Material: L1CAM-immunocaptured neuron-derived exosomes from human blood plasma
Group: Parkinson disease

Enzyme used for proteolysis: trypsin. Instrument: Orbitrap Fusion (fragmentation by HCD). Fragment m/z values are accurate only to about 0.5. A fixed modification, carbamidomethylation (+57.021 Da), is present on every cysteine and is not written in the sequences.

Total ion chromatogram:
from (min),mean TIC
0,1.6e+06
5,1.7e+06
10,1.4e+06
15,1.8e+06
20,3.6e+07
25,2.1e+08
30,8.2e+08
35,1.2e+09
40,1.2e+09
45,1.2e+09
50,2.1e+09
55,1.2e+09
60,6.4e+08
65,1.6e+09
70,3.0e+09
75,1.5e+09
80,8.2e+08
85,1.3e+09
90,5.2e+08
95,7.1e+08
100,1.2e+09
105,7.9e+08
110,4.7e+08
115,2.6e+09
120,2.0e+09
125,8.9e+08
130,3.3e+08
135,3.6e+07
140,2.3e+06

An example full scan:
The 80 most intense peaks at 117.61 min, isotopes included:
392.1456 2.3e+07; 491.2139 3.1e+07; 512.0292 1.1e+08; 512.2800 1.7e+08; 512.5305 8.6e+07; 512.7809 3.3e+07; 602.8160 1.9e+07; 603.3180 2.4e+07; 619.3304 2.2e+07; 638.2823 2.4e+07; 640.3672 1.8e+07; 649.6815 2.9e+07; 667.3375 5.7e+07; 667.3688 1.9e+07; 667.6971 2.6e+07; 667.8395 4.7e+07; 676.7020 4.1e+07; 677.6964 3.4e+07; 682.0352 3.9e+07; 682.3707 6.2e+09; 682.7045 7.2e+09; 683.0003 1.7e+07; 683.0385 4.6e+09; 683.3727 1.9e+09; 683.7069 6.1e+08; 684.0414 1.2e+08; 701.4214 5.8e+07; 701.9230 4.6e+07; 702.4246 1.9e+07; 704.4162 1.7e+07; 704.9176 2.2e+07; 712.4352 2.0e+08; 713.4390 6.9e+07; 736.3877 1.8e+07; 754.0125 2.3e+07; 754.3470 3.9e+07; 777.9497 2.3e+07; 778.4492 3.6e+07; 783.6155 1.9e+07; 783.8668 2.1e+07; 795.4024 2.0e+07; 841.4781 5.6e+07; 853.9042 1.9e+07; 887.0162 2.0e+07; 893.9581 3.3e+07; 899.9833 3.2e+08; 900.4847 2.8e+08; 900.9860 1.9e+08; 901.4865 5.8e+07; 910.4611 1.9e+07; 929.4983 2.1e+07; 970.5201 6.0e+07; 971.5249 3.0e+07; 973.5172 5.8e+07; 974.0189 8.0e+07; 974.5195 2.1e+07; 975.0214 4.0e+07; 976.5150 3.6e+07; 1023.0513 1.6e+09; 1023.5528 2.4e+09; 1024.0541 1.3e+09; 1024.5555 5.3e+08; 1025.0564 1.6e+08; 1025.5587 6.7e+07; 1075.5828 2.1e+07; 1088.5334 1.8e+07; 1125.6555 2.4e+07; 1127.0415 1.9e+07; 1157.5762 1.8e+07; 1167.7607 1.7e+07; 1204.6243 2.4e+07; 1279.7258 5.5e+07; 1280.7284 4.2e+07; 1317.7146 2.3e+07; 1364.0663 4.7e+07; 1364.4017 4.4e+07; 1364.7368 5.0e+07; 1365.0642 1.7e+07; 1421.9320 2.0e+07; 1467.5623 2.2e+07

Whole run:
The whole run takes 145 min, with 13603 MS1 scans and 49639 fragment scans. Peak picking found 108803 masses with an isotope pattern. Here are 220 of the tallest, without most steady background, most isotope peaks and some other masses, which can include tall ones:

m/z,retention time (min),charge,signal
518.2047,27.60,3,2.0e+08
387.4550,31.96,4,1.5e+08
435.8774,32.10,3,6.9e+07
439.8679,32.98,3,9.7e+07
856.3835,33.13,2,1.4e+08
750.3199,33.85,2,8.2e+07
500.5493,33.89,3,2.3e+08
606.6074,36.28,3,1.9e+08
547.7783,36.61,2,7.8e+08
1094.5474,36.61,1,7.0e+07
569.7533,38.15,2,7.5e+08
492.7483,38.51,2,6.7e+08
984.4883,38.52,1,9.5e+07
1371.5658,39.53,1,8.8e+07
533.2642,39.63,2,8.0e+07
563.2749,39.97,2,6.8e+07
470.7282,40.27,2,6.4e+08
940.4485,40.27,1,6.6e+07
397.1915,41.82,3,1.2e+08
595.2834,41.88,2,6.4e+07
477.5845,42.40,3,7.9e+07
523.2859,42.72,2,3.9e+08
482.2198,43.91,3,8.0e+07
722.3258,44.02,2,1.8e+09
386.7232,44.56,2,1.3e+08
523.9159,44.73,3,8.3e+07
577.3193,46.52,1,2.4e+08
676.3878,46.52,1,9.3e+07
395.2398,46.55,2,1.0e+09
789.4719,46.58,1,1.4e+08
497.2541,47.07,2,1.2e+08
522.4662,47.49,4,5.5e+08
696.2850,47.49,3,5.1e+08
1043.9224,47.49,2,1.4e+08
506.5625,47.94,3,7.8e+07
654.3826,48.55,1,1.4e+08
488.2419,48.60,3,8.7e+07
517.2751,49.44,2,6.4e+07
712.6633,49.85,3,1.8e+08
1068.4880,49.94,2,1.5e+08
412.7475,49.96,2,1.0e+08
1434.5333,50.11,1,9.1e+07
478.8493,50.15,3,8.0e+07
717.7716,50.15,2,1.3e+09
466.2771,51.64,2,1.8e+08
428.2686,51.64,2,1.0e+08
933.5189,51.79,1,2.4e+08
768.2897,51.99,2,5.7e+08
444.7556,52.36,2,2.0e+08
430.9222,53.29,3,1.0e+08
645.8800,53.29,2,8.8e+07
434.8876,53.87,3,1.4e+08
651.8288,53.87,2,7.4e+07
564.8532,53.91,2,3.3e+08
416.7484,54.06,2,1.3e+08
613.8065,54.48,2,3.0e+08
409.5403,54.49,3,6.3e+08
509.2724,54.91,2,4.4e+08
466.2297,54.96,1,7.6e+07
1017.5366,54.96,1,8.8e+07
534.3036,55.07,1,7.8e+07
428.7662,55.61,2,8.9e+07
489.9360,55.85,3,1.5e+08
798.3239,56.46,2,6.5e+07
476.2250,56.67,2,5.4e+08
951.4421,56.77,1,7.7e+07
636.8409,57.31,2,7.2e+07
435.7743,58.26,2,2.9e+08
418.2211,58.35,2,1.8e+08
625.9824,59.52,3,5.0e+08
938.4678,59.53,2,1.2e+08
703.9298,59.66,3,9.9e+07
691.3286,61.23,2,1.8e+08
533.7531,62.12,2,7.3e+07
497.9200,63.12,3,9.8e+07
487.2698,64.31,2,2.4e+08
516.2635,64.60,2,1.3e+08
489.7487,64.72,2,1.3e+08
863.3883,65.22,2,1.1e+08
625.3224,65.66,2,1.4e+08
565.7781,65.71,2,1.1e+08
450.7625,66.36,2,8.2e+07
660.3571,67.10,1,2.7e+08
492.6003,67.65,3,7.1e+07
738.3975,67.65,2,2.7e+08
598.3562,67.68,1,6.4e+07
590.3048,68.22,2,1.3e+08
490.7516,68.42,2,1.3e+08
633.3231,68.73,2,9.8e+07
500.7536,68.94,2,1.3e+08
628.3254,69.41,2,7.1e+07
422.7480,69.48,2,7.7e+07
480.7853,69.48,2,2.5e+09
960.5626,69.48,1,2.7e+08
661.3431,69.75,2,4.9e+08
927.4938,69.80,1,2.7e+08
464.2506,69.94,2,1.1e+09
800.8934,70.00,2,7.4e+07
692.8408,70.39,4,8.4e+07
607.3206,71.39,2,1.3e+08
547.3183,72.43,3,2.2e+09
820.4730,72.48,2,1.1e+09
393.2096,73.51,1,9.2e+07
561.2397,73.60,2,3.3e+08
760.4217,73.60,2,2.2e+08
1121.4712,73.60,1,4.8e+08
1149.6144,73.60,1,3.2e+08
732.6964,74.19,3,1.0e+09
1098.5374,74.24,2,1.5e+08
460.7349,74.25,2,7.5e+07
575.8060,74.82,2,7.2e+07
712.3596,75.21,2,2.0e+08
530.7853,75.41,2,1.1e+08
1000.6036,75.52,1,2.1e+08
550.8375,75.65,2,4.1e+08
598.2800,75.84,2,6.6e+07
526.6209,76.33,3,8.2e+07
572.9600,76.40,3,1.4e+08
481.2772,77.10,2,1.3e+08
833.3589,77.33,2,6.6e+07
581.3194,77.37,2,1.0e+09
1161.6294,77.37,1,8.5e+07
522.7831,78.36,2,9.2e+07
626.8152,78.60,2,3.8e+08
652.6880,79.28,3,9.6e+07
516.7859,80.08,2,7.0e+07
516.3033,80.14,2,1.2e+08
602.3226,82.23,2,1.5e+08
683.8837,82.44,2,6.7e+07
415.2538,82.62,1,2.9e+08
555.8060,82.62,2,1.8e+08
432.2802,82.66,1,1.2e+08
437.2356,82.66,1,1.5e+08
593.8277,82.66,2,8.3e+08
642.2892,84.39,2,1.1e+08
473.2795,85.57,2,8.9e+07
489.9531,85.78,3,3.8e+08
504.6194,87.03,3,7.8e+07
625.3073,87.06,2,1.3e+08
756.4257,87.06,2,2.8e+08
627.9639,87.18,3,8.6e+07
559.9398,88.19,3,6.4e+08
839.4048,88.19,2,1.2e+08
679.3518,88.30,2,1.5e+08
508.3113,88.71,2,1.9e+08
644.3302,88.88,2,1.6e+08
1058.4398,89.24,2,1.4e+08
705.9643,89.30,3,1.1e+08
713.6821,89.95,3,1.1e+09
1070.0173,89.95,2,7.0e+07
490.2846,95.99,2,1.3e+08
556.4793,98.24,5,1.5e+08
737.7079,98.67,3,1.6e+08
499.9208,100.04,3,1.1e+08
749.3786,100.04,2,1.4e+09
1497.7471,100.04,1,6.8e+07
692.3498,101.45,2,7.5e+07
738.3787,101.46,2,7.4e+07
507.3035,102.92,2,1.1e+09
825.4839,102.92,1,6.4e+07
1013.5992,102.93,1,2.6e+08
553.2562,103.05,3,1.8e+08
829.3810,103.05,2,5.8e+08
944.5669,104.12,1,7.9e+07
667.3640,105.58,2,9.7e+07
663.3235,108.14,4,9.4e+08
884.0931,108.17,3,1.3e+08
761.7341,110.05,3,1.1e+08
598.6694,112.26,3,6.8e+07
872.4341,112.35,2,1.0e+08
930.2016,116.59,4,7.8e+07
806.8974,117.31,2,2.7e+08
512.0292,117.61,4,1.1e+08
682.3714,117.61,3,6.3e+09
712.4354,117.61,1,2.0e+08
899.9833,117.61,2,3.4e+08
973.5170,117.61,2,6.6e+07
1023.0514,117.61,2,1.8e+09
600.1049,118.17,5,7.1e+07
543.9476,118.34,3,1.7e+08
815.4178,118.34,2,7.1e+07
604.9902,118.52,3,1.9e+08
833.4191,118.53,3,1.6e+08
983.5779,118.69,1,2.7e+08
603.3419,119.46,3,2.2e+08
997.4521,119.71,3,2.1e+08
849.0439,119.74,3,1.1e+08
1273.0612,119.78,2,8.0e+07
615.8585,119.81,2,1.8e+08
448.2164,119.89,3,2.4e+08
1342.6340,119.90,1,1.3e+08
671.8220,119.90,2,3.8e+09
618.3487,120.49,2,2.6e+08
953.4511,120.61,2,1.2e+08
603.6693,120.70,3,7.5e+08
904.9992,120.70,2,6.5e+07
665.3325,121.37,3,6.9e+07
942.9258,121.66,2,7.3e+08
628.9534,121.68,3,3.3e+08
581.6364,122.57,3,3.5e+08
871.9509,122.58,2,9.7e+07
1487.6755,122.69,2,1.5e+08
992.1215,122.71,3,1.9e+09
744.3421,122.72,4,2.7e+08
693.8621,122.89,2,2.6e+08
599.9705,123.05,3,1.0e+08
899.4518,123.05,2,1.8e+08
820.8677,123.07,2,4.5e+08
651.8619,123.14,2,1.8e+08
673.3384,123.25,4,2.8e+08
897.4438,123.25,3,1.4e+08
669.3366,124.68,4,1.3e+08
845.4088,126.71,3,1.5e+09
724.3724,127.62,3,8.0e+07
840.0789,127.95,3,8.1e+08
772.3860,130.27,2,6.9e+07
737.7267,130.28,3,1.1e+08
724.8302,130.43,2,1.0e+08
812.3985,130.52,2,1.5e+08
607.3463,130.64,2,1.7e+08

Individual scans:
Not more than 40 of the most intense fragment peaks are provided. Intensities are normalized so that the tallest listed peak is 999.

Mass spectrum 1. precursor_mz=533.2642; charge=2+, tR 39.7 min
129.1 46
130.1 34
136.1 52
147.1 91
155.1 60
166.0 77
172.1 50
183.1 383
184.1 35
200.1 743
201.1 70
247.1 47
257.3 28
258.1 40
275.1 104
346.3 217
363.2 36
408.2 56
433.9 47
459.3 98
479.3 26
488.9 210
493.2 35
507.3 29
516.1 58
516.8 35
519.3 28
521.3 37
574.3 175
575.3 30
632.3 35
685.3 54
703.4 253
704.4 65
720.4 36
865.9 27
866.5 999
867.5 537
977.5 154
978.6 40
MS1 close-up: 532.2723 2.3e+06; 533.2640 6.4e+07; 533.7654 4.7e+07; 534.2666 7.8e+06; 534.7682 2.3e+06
Best candidate: AQYEDIAQK (almost certain)
From: Keratin, type II cytoskeletal 1 (KRT1, P04264) (or a close relative), a common contaminant
What each peak is: 147.1: y1; 275.1: y2; 346.3: y3; 459.3: y4; 574.3: y5; 703.4: y6; 866.5: y7; 433.9: y7++; 200.1: b2; 363.2: b3; 720.4: b6; 129.1: y1-H2O; 258.1: y2-NH3; 685.3: y6-H2O; 977.5: y8-NH3; 488.9: y8-H2O++; 183.1: b2-NH3; 172.1: a2; 136.1: Y immonium; 575.3: y5 iso1; 704.4: y6 iso1; 867.5: y7 iso1; 978.6: y8-NH3 iso1

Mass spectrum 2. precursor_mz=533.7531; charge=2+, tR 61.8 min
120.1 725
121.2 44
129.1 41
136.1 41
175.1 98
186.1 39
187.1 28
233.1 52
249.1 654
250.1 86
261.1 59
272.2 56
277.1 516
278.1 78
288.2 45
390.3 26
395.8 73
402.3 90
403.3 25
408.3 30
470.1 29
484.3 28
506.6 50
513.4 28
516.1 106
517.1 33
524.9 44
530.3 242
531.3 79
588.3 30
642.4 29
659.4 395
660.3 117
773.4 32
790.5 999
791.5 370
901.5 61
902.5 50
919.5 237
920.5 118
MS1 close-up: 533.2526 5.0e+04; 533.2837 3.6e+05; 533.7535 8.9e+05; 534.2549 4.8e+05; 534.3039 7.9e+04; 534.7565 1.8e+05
Best candidate: FEMEQNLR (almost certain)
From: Keratin, type I cytoskeletal 9 (KRT9, P35527) (or a close relative), a common contaminant
What each peak is: 175.1: y1; 288.2: y2; 402.3: y3; 530.3: y4; 659.4: y5; 790.5: y6; 395.8: y6++; 919.5: y7; 277.1: b2; 408.3: b3; 513.4: y4-NH3; 642.4: y5-NH3; 773.4: y6-NH3; 901.5: y7-H2O; 390.3: b3-H2O; 249.1: a2; 524.9: p-H2O++; 403.3: y3 iso1; 531.3: y4 iso1; 660.3: y5 iso1; 791.5: y6 iso1; 920.5: y7 iso1

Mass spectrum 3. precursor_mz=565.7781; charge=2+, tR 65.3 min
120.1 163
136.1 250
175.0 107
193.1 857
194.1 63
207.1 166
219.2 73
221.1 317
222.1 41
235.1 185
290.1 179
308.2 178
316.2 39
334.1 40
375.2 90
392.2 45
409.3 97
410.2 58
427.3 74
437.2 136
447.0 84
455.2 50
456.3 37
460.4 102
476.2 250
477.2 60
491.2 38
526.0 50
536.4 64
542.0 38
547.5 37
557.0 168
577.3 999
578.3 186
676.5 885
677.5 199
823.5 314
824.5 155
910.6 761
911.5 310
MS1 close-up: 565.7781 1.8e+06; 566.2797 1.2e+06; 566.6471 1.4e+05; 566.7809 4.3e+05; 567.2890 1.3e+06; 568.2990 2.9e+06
Best candidate: GYSFVTTAER (almost certain)
From: Actin, alpha skeletal muscle (ACTA1, P68133) (or a close relative)
What each peak is: 175.0: y1; 375.2: y3; 476.2: y4; 577.3: y5; 676.5: y6; 823.5: y7; 910.6: y8; 221.1: b2; 308.2: b3; 455.2: b4; 447.0: y8-H2O++; 290.1: b3-H2O; 437.2: b4-H2O; 536.4: b5-H2O; 193.1: a2; 427.3: a4; 557.0: p-H2O++; 120.1: F immonium; 136.1: Y immonium; 477.2: y4 iso1; 578.3: y5 iso1; 677.5: y6 iso1; 824.5: y7 iso1; 911.5: y8 iso1

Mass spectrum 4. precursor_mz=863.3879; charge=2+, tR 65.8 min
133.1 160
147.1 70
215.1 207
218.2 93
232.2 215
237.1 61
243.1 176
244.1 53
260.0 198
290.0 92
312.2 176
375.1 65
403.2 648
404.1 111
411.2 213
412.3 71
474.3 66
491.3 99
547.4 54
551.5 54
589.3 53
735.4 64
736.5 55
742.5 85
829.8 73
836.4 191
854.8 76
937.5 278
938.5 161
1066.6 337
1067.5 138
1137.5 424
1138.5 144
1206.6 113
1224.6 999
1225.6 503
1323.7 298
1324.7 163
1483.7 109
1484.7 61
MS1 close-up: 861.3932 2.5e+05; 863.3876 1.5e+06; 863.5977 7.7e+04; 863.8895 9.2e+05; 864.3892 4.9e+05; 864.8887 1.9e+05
Best candidate: IECVSAETTEDCIAK (almost certain)
From: Serotransferrin (TF, P02787)
What each peak is: 147.1: y1; 218.2: y2; 491.3: y4; 735.4: y6; 836.4: y7; 937.5: y8; 1066.6: y9; 1137.5: y10; 1224.6: y11; 1323.7: y12; 1483.7: y13; 742.5: y13++; 243.1: b2; 403.2: b3; 1206.6: y11-H2O; 215.1: a2; 375.1: a3; 404.1: b3 iso1; 938.5: y8 iso1; 1067.5: y9 iso1; 1138.5: y10 iso1; 1225.6: y11 iso1; 1324.7: y12 iso1; 1484.7: y13 iso1

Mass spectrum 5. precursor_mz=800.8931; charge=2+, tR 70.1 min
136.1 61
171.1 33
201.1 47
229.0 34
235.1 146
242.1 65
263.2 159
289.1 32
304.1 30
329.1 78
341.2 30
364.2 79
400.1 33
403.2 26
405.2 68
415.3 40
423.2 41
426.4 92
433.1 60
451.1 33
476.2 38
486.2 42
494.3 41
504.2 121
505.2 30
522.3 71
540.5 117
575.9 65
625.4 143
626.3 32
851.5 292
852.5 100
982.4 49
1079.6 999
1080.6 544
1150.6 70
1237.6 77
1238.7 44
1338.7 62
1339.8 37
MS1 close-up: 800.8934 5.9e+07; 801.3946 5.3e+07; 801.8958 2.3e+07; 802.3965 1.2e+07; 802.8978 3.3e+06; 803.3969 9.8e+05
Best candidate: YVTSAPMPEPQAPGR (almost certain)
From: Immunoglobulin heavy constant mu (IGHM, P01871) (or a close relative)
What each peak is: 329.1: y3; 400.1: y4; 625.4: y6; 851.5: y8; 426.4: y8++; 982.4: y9; 1079.6: y10; 540.5: y10++; 1150.6: y11; 575.9: y11++; 1237.6: y12; 1338.7: y13; 263.2: b2; 364.2: b3; 451.1: b4; 522.3: b5; 433.1: b4-H2O; 504.2: b5-H2O; 235.1: a2; 423.2: a4; 494.3: a5; 505.2: b5-H2O iso1; 626.3: y6 iso1; 852.5: y8 iso1; 1080.6: y10 iso1; 1238.7: y12 iso1; 1339.8: y13 iso1

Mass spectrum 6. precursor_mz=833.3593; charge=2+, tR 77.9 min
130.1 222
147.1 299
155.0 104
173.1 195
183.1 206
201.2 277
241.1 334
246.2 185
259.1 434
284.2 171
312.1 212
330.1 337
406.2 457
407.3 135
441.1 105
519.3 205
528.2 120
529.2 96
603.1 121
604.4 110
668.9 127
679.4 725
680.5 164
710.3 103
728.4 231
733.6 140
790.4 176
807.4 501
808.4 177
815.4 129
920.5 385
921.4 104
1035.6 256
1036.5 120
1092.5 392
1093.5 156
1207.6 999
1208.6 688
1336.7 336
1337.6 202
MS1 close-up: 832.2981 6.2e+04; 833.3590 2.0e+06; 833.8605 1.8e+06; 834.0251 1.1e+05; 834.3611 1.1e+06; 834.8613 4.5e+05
Best candidate: EAEEDGDLQCLCVK (almost certain)
From: Platelet factor 4 variant (PF4V1, P10720) (or a close relative)
What each peak is: 147.1: y1; 246.2: y2; 406.2: y3; 519.3: y4; 679.4: y5; 807.4: y6; 920.5: y7; 1035.6: y8; 1092.5: y9; 1207.6: y10; 604.4: y10++; 1336.7: y11; 668.9: y11++; 733.6: y12++; 201.2: b2; 330.1: b3; 130.1: y1-NH3; 790.4: y6-NH3; 183.1: b2-H2O; 312.1: b3-H2O; 441.1: b4-H2O; 173.1: a2; 407.3: y3 iso1; 680.5: y5 iso1; 808.4: y6 iso1; 921.4: y7 iso1; 1036.5: y8 iso1; 1093.5: y9 iso1; 1208.6: y10 iso1; 1337.6: y11 iso1

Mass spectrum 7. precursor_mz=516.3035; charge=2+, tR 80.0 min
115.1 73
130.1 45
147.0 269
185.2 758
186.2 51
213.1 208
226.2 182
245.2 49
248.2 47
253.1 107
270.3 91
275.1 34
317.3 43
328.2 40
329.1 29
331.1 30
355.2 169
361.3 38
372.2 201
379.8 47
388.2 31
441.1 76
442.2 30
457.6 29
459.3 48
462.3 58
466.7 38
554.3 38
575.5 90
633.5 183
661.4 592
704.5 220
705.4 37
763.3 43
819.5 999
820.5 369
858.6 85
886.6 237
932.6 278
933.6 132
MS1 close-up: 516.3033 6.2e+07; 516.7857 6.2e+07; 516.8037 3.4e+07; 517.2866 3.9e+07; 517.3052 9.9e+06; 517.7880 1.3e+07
Best candidate: VLDELTLTK (almost certain)
From: Keratin, type I cytoskeletal 10 (KRT10, P13645) (or a close relative), a common contaminant
What each peak is: 147.0: y1; 248.2: y2; 361.3: y3; 462.3: y4; 575.5: y5; 704.5: y6; 819.5: y7; 932.6: y8; 213.1: b2; 328.2: b3; 130.1: y1-NH3; 185.2: a2; 705.4: y6 iso1; 820.5: y7 iso1; 933.6: y8 iso1

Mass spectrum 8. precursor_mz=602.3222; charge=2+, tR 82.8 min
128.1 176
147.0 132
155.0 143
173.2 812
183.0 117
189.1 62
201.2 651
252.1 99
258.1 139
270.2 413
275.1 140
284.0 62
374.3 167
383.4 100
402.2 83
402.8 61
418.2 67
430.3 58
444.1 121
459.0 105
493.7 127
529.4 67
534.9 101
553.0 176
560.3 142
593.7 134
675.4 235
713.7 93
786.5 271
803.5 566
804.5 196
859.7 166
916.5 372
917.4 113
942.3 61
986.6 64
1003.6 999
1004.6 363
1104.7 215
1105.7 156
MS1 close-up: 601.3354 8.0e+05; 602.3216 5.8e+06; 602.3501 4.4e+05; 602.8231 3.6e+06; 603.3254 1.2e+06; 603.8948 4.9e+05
Best candidate: VTSIQDWVQK (almost certain)
From: Haptoglobin (HP, P00738)
What each peak is: 147.0: y1; 275.1: y2; 374.3: y3; 560.3: y4; 675.4: y5; 803.5: y6; 402.2: y6++; 916.5: y7; 459.0: y7++; 1003.6: y8; 1104.7: y9; 553.0: y9++; 201.2: b2; 529.4: b5; 258.1: y2-NH3; 786.5: y6-NH3; 986.6: y8-NH3; 183.0: b2-H2O; 270.2: b3-H2O; 383.4: b4-H2O; 173.2: a2; 593.7: p-H2O++; 804.5: y6 iso1; 917.4: y7 iso1; 1004.6: y8 iso1; 1105.7: y9 iso1

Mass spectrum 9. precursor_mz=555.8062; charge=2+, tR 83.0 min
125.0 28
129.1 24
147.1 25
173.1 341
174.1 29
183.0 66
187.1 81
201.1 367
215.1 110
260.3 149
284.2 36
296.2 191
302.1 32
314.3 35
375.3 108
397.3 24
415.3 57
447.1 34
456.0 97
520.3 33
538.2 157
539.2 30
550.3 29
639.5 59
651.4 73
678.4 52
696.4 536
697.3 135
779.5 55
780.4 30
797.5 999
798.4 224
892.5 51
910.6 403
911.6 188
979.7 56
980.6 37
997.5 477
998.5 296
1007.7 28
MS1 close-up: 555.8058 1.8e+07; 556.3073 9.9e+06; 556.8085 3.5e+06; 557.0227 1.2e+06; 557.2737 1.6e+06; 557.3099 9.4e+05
Best candidate: LSITGTYDLK (almost certain)
From: Alpha-1-antitrypsin (SERPINA1, P01009)
What each peak is: 147.1: y1; 260.3: y2; 375.3: y3; 538.2: y4; 696.4: y6; 797.5: y7; 910.6: y8; 456.0: y8++; 997.5: y9; 201.1: b2; 314.3: b3; 415.3: b4; 129.1: y1-H2O; 520.3: y4-H2O; 678.4: y6-H2O; 779.5: y7-H2O; 892.5: y8-H2O; 979.7: y9-H2O; 183.0: b2-H2O; 296.2: b3-H2O; 397.3: b4-H2O; 173.1: a2; 539.2: y4 iso1; 697.3: y6 iso1; 798.4: y7 iso1; 911.6: y8 iso1; 998.5: y9 iso1

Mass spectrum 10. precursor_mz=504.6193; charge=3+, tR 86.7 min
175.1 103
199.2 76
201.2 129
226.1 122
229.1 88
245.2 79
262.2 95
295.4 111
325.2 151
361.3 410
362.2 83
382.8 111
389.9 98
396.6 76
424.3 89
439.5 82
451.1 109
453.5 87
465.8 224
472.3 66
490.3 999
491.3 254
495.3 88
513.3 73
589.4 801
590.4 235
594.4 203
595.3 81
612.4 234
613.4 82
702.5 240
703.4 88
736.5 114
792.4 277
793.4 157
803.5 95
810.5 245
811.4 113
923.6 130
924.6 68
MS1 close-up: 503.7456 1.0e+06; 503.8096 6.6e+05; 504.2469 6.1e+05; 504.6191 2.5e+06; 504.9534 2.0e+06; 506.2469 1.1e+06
Best candidate: VPQVSTPTLVEVSR (almost certain)
From: Albumin (ALB, P02768)
What each peak is: 175.1: y1; 262.2: y2; 361.3: y3; 490.3: y4; 589.4: y5; 295.4: y5++; 702.5: y6; 803.5: y7; 451.1: y8++; 325.2: b3; 424.3: b4; 612.4: b6; 810.5: b8; 923.6: b9; 245.2: y2-NH3; 472.3: y4-H2O; 792.4: b8-H2O; 453.5: b9-H2O++; 594.4: y11++ or b6-H2O; 362.2: y3 iso1; 491.3: y4 iso1; 590.4: y5 iso1; 613.4: b6 iso1; 703.4: y6 iso1; 793.4: b8-H2O iso1; 811.4: b8 iso1; 924.6: b9 iso1

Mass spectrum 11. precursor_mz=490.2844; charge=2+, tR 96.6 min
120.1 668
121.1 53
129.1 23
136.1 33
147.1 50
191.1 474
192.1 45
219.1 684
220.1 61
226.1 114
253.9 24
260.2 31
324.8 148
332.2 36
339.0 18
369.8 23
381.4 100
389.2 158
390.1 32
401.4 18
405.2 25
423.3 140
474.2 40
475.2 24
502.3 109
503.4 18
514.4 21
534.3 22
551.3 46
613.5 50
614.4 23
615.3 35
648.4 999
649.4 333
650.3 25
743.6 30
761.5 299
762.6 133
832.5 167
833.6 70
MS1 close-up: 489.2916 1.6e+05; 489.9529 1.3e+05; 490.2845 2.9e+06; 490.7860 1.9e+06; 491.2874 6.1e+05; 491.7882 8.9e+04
Best candidate: FALPQYLK (almost certain)
From: Alpha-S2-casein (CSN1S2, P02663, Bos taurus), a common contaminant
What each peak is: 147.1: y1; 260.2: y2; 423.3: y3; 551.3: y4; 648.4: y5; 324.8: y5++; 761.5: y6; 381.4: y6++; 832.5: y7; 219.1: b2; 332.2: b3; 129.1: y1-H2O; 405.2: y3-H2O; 534.3: y4-NH3; 191.1: a2; 136.1: Y immonium; 649.4: y5 iso1; 762.6: y6 iso1

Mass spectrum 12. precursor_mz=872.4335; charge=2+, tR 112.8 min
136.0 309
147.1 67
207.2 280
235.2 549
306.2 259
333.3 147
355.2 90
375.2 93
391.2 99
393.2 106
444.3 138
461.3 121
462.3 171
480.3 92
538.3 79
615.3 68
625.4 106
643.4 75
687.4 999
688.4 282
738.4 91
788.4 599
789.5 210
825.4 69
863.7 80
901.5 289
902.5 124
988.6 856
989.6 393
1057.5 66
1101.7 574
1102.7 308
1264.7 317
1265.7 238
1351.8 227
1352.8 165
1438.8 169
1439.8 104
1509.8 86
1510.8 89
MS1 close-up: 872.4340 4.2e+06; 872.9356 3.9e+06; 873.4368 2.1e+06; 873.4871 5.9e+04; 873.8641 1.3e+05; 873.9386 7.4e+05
Best candidate: YAASSYLSLTPEQWK (almost certain)
From: Immunoglobulin lambda-1 light chain (P0DOX8) (or a close relative)
What each peak is: 147.1: y1; 333.3: y2; 461.3: y3; 687.4: y5; 788.4: y6; 901.5: y7; 988.6: y8; 1101.7: y9; 1264.7: y10; 1351.8: y11; 1438.8: y12; 1509.8: y13; 235.2: b2; 306.2: b3; 393.2: b4; 480.3: b5; 643.4: b6; 1057.5: b10; 444.3: y3-NH3; 375.2: b4-H2O; 462.3: b5-H2O; 625.4: b6-H2O; 738.4: b7-H2O; 825.4: b8-H2O; 207.2: a2; 615.3: a6; 863.7: p-H2O++; 688.4: y5 iso1; 789.5: y6 iso1; 902.5: y7 iso1; 989.6: y8 iso1; 1102.7: y9 iso1; 1352.8: y11 iso1; 1439.8: y12 iso1; 1510.8: y13 iso1

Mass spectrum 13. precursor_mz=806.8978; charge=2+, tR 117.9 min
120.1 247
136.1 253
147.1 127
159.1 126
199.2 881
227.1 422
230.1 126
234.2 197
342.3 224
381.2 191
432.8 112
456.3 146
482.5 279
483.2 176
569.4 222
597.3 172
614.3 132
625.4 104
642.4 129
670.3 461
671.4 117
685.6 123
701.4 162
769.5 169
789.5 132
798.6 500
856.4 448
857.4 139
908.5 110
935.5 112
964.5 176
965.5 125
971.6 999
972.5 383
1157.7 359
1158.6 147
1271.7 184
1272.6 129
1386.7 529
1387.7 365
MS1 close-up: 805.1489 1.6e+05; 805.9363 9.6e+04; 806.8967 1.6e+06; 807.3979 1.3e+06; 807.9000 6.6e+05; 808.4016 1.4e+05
Best candidate: LLDNWDSVTSTFSK (almost certain)
From: Apolipoprotein A-I (APOA1, P02647)
What each peak is: 147.1: y1; 234.2: y2; 381.2: y3; 482.5: y4; 569.4: y5; 670.3: y6; 769.5: y7; 856.4: y8; 971.6: y9; 1157.7: y10; 1271.7: y11; 1386.7: y12; 227.1: b2; 342.3: b3; 456.3: b4; 642.4: b5; 625.4: b5-NH3; 199.2: a2; 614.3: a5; 120.1: F immonium; 159.1: W immonium; 671.4: y6 iso1; 857.4: y8 iso1; 972.5: y9 iso1; 1158.6: y10 iso1; 1272.6: y11 iso1; 1387.7: y12 iso1

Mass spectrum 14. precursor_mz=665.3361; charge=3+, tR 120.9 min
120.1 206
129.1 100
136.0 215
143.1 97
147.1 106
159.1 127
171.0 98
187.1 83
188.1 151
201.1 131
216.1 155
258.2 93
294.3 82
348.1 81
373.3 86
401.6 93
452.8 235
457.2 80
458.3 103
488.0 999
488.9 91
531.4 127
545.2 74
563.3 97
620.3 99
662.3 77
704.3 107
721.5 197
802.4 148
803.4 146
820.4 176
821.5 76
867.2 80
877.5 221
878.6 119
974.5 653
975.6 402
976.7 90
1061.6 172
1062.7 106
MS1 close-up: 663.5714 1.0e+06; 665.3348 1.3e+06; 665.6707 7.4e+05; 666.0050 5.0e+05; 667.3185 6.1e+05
Best candidate: NTFAEVTGLSPGVTYYFK (almost certain)
From: Fibronectin (FN1, P02751)
What each peak is: 147.1: y1; 294.3: y2; 457.2: y3; 620.3: y4; 721.5: y5; 877.5: y7; 974.5: y8; 488.0: y8++; 1061.6: y9; 531.4: y9++; 216.1: b2; 563.3: b5; 662.3: b6; 129.1: y1-H2O; 704.3: y5-NH3; 545.2: b5-H2O; 458.3: b9-H2O++; 188.1: a2; 802.4: b8-H2O or y6-H2O; 820.4: b8 or y6; 120.1: F immonium; 136.0: Y immonium; 878.6: y7 iso1; 975.6: y8 iso1; 1062.7: y9 iso1

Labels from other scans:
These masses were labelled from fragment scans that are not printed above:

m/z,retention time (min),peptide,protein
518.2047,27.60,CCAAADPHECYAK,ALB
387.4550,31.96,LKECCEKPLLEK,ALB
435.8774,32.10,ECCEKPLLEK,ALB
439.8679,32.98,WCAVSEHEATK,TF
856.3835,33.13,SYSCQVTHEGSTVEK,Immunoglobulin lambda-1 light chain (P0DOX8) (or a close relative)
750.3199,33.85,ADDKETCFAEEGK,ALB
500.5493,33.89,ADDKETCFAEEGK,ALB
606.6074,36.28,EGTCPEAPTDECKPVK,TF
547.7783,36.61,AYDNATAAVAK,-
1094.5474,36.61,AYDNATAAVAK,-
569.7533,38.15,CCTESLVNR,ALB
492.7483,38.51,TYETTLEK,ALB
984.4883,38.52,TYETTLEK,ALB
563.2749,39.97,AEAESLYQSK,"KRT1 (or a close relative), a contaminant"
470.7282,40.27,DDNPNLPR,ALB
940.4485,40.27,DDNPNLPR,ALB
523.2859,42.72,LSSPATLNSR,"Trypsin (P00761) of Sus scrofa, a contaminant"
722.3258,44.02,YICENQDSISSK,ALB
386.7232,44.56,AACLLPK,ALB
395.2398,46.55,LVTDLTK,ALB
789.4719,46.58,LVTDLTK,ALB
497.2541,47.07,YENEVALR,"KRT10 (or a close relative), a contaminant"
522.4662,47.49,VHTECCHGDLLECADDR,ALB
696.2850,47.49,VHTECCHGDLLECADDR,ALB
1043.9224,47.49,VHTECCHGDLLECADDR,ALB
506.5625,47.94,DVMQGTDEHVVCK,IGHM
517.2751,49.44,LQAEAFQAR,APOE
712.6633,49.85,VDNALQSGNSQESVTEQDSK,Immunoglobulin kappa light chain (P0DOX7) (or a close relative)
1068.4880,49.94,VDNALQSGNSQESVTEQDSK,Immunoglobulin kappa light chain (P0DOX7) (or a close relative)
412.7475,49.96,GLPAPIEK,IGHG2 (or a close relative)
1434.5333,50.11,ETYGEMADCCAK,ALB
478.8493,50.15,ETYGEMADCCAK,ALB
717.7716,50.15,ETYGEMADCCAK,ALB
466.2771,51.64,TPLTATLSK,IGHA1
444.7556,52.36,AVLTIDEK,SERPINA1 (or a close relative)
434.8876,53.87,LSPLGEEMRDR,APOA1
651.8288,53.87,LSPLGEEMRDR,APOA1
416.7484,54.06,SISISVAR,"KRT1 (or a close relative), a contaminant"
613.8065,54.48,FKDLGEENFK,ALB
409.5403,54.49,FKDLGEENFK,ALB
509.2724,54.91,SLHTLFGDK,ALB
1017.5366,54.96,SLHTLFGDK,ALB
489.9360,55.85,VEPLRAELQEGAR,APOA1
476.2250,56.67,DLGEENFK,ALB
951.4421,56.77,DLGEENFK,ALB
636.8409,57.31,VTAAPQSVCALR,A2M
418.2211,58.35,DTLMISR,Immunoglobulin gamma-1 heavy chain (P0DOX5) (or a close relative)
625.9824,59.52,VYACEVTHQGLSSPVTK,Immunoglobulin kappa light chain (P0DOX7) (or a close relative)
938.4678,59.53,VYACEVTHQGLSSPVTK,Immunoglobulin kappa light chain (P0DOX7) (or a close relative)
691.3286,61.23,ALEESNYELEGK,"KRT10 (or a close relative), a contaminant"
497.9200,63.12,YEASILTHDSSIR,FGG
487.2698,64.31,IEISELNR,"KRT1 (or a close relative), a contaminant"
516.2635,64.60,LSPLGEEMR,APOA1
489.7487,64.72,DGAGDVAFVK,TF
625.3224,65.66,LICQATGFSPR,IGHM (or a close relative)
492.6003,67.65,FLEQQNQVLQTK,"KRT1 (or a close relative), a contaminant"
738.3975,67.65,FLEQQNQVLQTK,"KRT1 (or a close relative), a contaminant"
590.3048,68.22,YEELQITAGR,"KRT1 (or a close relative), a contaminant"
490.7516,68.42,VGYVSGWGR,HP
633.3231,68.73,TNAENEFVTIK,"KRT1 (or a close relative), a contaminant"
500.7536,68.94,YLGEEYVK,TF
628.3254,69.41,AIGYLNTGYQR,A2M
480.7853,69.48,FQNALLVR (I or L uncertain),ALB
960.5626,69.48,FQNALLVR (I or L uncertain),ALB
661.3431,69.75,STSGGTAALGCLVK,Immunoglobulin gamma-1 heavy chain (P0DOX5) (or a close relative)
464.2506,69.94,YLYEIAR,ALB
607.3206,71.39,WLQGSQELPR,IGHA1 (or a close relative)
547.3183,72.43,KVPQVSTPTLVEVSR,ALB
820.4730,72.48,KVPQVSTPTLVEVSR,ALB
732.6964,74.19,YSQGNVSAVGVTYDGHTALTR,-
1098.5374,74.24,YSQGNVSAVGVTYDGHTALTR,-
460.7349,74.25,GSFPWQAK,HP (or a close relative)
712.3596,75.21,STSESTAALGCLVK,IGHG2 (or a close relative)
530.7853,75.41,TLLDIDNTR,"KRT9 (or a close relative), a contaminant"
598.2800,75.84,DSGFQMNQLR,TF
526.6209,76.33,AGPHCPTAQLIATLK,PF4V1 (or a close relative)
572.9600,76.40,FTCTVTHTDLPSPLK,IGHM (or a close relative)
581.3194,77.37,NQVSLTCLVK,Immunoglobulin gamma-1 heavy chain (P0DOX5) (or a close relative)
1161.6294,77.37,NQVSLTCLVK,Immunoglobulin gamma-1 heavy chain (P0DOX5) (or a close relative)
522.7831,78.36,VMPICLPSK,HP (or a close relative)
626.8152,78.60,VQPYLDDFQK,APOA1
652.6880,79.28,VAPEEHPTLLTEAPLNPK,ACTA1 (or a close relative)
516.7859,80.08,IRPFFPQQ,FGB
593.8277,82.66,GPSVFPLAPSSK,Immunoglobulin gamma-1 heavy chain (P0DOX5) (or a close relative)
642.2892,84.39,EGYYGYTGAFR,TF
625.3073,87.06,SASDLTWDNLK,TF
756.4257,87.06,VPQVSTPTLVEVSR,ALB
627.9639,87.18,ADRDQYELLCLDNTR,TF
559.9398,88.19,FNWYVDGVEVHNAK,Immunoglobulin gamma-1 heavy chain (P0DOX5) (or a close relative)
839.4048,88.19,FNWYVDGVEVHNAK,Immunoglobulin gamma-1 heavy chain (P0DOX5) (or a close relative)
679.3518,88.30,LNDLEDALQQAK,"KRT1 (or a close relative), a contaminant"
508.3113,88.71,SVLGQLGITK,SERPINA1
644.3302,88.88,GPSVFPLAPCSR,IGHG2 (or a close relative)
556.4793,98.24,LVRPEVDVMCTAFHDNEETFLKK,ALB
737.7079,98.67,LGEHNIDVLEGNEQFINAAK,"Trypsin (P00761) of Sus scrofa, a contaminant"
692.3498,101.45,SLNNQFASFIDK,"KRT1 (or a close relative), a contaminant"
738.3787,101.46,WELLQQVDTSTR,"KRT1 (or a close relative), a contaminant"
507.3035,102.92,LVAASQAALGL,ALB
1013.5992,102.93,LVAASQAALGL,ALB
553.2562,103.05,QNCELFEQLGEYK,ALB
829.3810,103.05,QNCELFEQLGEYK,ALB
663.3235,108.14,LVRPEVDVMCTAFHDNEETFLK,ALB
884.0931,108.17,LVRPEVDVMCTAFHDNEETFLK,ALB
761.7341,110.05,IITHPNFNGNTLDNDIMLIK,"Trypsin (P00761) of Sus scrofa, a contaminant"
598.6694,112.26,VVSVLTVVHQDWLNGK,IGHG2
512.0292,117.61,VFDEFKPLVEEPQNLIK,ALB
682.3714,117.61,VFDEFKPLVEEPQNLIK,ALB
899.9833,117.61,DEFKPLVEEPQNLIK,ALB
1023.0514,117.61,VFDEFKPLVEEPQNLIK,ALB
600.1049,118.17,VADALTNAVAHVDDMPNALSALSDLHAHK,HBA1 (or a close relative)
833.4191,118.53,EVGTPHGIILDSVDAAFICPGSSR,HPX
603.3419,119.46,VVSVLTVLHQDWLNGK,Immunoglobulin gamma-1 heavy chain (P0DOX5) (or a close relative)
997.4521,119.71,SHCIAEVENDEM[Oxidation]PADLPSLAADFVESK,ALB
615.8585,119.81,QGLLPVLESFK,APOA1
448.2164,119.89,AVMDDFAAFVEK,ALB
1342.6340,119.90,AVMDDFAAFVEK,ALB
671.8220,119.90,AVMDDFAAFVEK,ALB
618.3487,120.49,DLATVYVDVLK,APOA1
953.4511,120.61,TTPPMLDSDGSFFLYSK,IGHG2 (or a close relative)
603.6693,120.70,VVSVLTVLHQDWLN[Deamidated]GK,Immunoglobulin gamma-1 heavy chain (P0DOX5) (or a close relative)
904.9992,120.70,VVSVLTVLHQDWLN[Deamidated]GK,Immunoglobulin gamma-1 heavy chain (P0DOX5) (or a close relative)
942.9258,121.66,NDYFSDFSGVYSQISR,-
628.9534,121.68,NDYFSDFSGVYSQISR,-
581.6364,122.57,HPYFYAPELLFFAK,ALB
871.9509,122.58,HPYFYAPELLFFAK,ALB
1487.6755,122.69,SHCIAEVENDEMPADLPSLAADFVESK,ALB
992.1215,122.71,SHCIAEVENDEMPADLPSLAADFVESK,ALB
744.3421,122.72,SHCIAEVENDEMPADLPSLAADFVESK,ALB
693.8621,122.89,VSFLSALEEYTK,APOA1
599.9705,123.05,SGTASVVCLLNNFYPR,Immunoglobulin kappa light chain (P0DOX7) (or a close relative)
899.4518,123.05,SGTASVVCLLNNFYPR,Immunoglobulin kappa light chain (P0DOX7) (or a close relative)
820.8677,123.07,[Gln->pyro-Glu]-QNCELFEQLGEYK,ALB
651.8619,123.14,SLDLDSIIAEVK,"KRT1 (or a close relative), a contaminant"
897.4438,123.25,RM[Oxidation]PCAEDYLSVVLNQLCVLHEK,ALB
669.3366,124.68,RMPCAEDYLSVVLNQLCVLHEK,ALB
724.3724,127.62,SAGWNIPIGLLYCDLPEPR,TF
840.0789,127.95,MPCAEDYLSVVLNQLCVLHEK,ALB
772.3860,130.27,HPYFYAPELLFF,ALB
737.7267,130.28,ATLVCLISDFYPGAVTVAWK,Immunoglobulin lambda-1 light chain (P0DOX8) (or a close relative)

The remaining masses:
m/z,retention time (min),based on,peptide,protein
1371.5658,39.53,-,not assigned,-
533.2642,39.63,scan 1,AQYEDIAQK,"KRT1 (or a close relative), a contaminant"
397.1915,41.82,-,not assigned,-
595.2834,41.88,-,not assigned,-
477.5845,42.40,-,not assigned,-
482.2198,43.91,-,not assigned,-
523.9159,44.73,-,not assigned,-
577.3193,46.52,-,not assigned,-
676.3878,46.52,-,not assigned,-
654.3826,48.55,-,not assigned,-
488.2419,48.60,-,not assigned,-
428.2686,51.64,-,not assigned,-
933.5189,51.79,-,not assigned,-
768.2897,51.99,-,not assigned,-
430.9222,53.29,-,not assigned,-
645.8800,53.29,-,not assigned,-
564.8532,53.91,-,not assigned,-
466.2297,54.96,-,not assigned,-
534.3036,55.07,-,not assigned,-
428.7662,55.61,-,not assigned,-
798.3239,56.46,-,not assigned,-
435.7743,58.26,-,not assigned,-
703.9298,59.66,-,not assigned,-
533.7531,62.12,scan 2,FEMEQNLR,"KRT9 (or a close relative), a contaminant"
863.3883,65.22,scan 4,IECVSAETTEDCIAK,TF
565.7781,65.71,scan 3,GYSFVTTAER,ACTA1 (or a close relative)
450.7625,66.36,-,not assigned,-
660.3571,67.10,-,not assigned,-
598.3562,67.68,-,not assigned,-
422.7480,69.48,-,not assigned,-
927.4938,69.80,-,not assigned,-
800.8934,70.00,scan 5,YVTSAPMPEPQAPGR,IGHM (or a close relative)
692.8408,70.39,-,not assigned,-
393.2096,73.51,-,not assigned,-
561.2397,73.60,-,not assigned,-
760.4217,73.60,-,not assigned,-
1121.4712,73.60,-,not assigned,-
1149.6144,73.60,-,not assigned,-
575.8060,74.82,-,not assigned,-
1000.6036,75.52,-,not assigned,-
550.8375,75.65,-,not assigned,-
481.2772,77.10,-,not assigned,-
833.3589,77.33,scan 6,EAEEDGDLQCLCVK,PF4V1 (or a close relative)
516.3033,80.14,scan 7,VLDELTLTK,"KRT10 (or a close relative), a contaminant"
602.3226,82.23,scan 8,VTSIQDWVQK,HP
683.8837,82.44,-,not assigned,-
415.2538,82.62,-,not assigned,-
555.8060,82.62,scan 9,LSITGTYDLK,SERPINA1
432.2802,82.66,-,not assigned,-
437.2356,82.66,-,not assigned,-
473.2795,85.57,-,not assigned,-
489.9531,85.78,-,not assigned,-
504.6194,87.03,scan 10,VPQVSTPTLVEVSR,ALB
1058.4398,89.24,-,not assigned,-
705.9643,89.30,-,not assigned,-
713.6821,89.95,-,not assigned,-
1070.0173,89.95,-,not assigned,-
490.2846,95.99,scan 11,FALPQYLK,"CSN1S2 of Bos taurus, a contaminant"
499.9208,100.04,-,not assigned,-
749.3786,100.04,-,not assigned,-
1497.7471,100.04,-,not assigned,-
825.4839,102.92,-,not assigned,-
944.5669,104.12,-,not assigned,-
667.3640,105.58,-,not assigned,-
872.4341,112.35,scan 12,YAASSYLSLTPEQWK,Immunoglobulin lambda-1 light chain (P0DOX8) (or a close relative)
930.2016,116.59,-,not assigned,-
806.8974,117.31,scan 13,LLDNWDSVTSTFSK,APOA1
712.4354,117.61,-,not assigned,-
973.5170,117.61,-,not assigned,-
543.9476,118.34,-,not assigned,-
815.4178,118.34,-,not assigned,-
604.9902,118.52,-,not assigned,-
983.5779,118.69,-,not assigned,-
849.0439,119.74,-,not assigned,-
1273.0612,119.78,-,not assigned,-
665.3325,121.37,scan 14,NTFAEVTGLSPGVTYYFK,FN1
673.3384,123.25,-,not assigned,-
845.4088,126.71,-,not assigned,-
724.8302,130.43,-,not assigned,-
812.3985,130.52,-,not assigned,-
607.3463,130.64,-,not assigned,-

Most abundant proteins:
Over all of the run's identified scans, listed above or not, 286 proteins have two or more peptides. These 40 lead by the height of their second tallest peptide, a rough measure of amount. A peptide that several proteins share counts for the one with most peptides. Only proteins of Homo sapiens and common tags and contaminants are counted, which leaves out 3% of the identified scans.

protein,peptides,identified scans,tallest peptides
"Albumin (ALB, P02768)",221,1331,6.3e+09 3.8e+09 3.5e+09
Immunoglobulin gamma-1 heavy chain (P0DOX5),55,270,1.0e+09 8.3e+08 7.5e+08
"Trypsin (P00761, Sus scrofa), a common contaminant",10,51,5.8e+08 3.9e+08 1.6e+08
"Apolipoprotein A-I (APOA1, P02647)",38,134,3.8e+08 2.7e+08 2.6e+08
"Keratin, type II cytoskeletal 1 (KRT1, P04264), a common contaminant",78,215,2.7e+08 2.4e+08 1.8e+08
"Serotransferrin (TF, P02787)",64,258,2.7e+08 1.9e+08 1.3e+08
"Alpha-1-antitrypsin (SERPINA1, P01009)",41,213,2.0e+08 1.9e+08 1.8e+08
Immunoglobulin kappa light chain (P0DOX7),28,150,5.0e+08 1.8e+08 1.0e+08
"Immunoglobulin heavy constant gamma 2 (IGHG2, P01859)",22,118,2.0e+08 1.6e+08 1.2e+08
"Keratin, type I cytoskeletal 10 (KRT10, P13645), a common contaminant",48,152,1.8e+08 1.4e+08 1.2e+08
"Immunoglobulin heavy constant mu (IGHM, P01871)",26,127,1.4e+08 1.4e+08 9.6e+07
"Haptoglobin (HP, P00738)",47,145,1.5e+08 1.3e+08 9.2e+07
"Immunoglobulin heavy constant alpha 1 (IGHA1, P01876)",21,55,1.8e+08 1.3e+08 5.3e+07
Immunoglobulin lambda-1 light chain (P0DOX8) (or a close relative),15,56,4.0e+08 1.1e+08 1.0e+08
"Actin, alpha skeletal muscle (ACTA1, P68133)",22,79,1.1e+08 9.6e+07 4.8e+07
"Keratin, type I cytoskeletal 9 (KRT9, P35527), a common contaminant",59,229,1.1e+08 7.3e+07 5.9e+07
"Alpha-2-macroglobulin (A2M, P01023)",97,331,7.2e+07 7.1e+07 6.9e+07
"Platelet factor 4 variant (PF4V1, P10720)",7,23,8.2e+07 6.6e+07 5.1e+07
"Apolipoprotein E (APOE, P02649)",25,60,7.3e+07 6.4e+07 5.3e+07
"Fibrinogen beta chain (FGB, P02675)",50,183,7.0e+07 5.7e+07 4.8e+07
"Keratin, type II cytoskeletal 2 epidermal (KRT2, P35908), a common contaminant",55,115,5.9e+07 5.5e+07 5.1e+07
"Fibrinogen alpha chain (FGA, P02671)",47,127,5.9e+07 5.3e+07 5.2e+07
"Hemopexin (HPX, P02790)",32,82,1.6e+08 4.9e+07 4.7e+07
"Alpha-1-acid glycoprotein 1 (ORM1, P02763)",7,29,5.0e+07 4.9e+07 3.0e+07
"Complement C3 (C3, P01024)",119,275,5.8e+07 4.8e+07 4.6e+07
"Fibrinogen gamma chain (FGG, P02679)",48,142,9.8e+07 4.4e+07 4.1e+07
"Hemoglobin subunit beta (HBB, P68871)",18,28,4.9e+07 3.5e+07 2.3e+07
"Vitronectin (VTN, P04004)",19,40,3.3e+07 3.2e+07 2.3e+07
"Transthyretin (TTR, P02766)",20,49,4.4e+07 3.0e+07 2.9e+07
"Alpha-1-antichymotrypsin (SERPINA3, P01011)",24,45,3.3e+07 2.9e+07 1.8e+07
"Myosin-1 (MYH1, P12882)",99,215,5.0e+07 2.8e+07 2.8e+07
"Coagulation factor V (F5, P12259)",79,140,2.6e+07 2.1e+07 2.1e+07
"Apolipoprotein B-100 (APOB, P04114)",176,247,2.8e+07 2.0e+07 1.2e+07
"Vitamin D-binding protein (GC, P02774)",34,65,2.2e+07 2.0e+07 1.1e+07
"Alpha-2-HS-glycoprotein (AHSG, P02765)",8,32,2.9e+07 2.0e+07 1.5e+07
"Apolipoprotein D (APOD, P05090)",8,16,1.8e+07 1.6e+07 7.0e+06
"Hemoglobin subunit alpha (HBA1, P69905)",11,24,7.1e+07 1.5e+07 8.6e+06
"Ceruloplasmin (CP, P00450)",42,81,2.1e+07 1.4e+07 1.4e+07
"Inter-alpha-trypsin inhibitor heavy chain H2 (ITIH2, P19823)",25,47,1.4e+07 1.4e+07 1.2e+07
"C4b-binding protein alpha chain (C4BPA, P04003)",24,47,1.6e+07 1.4e+07 8.9e+06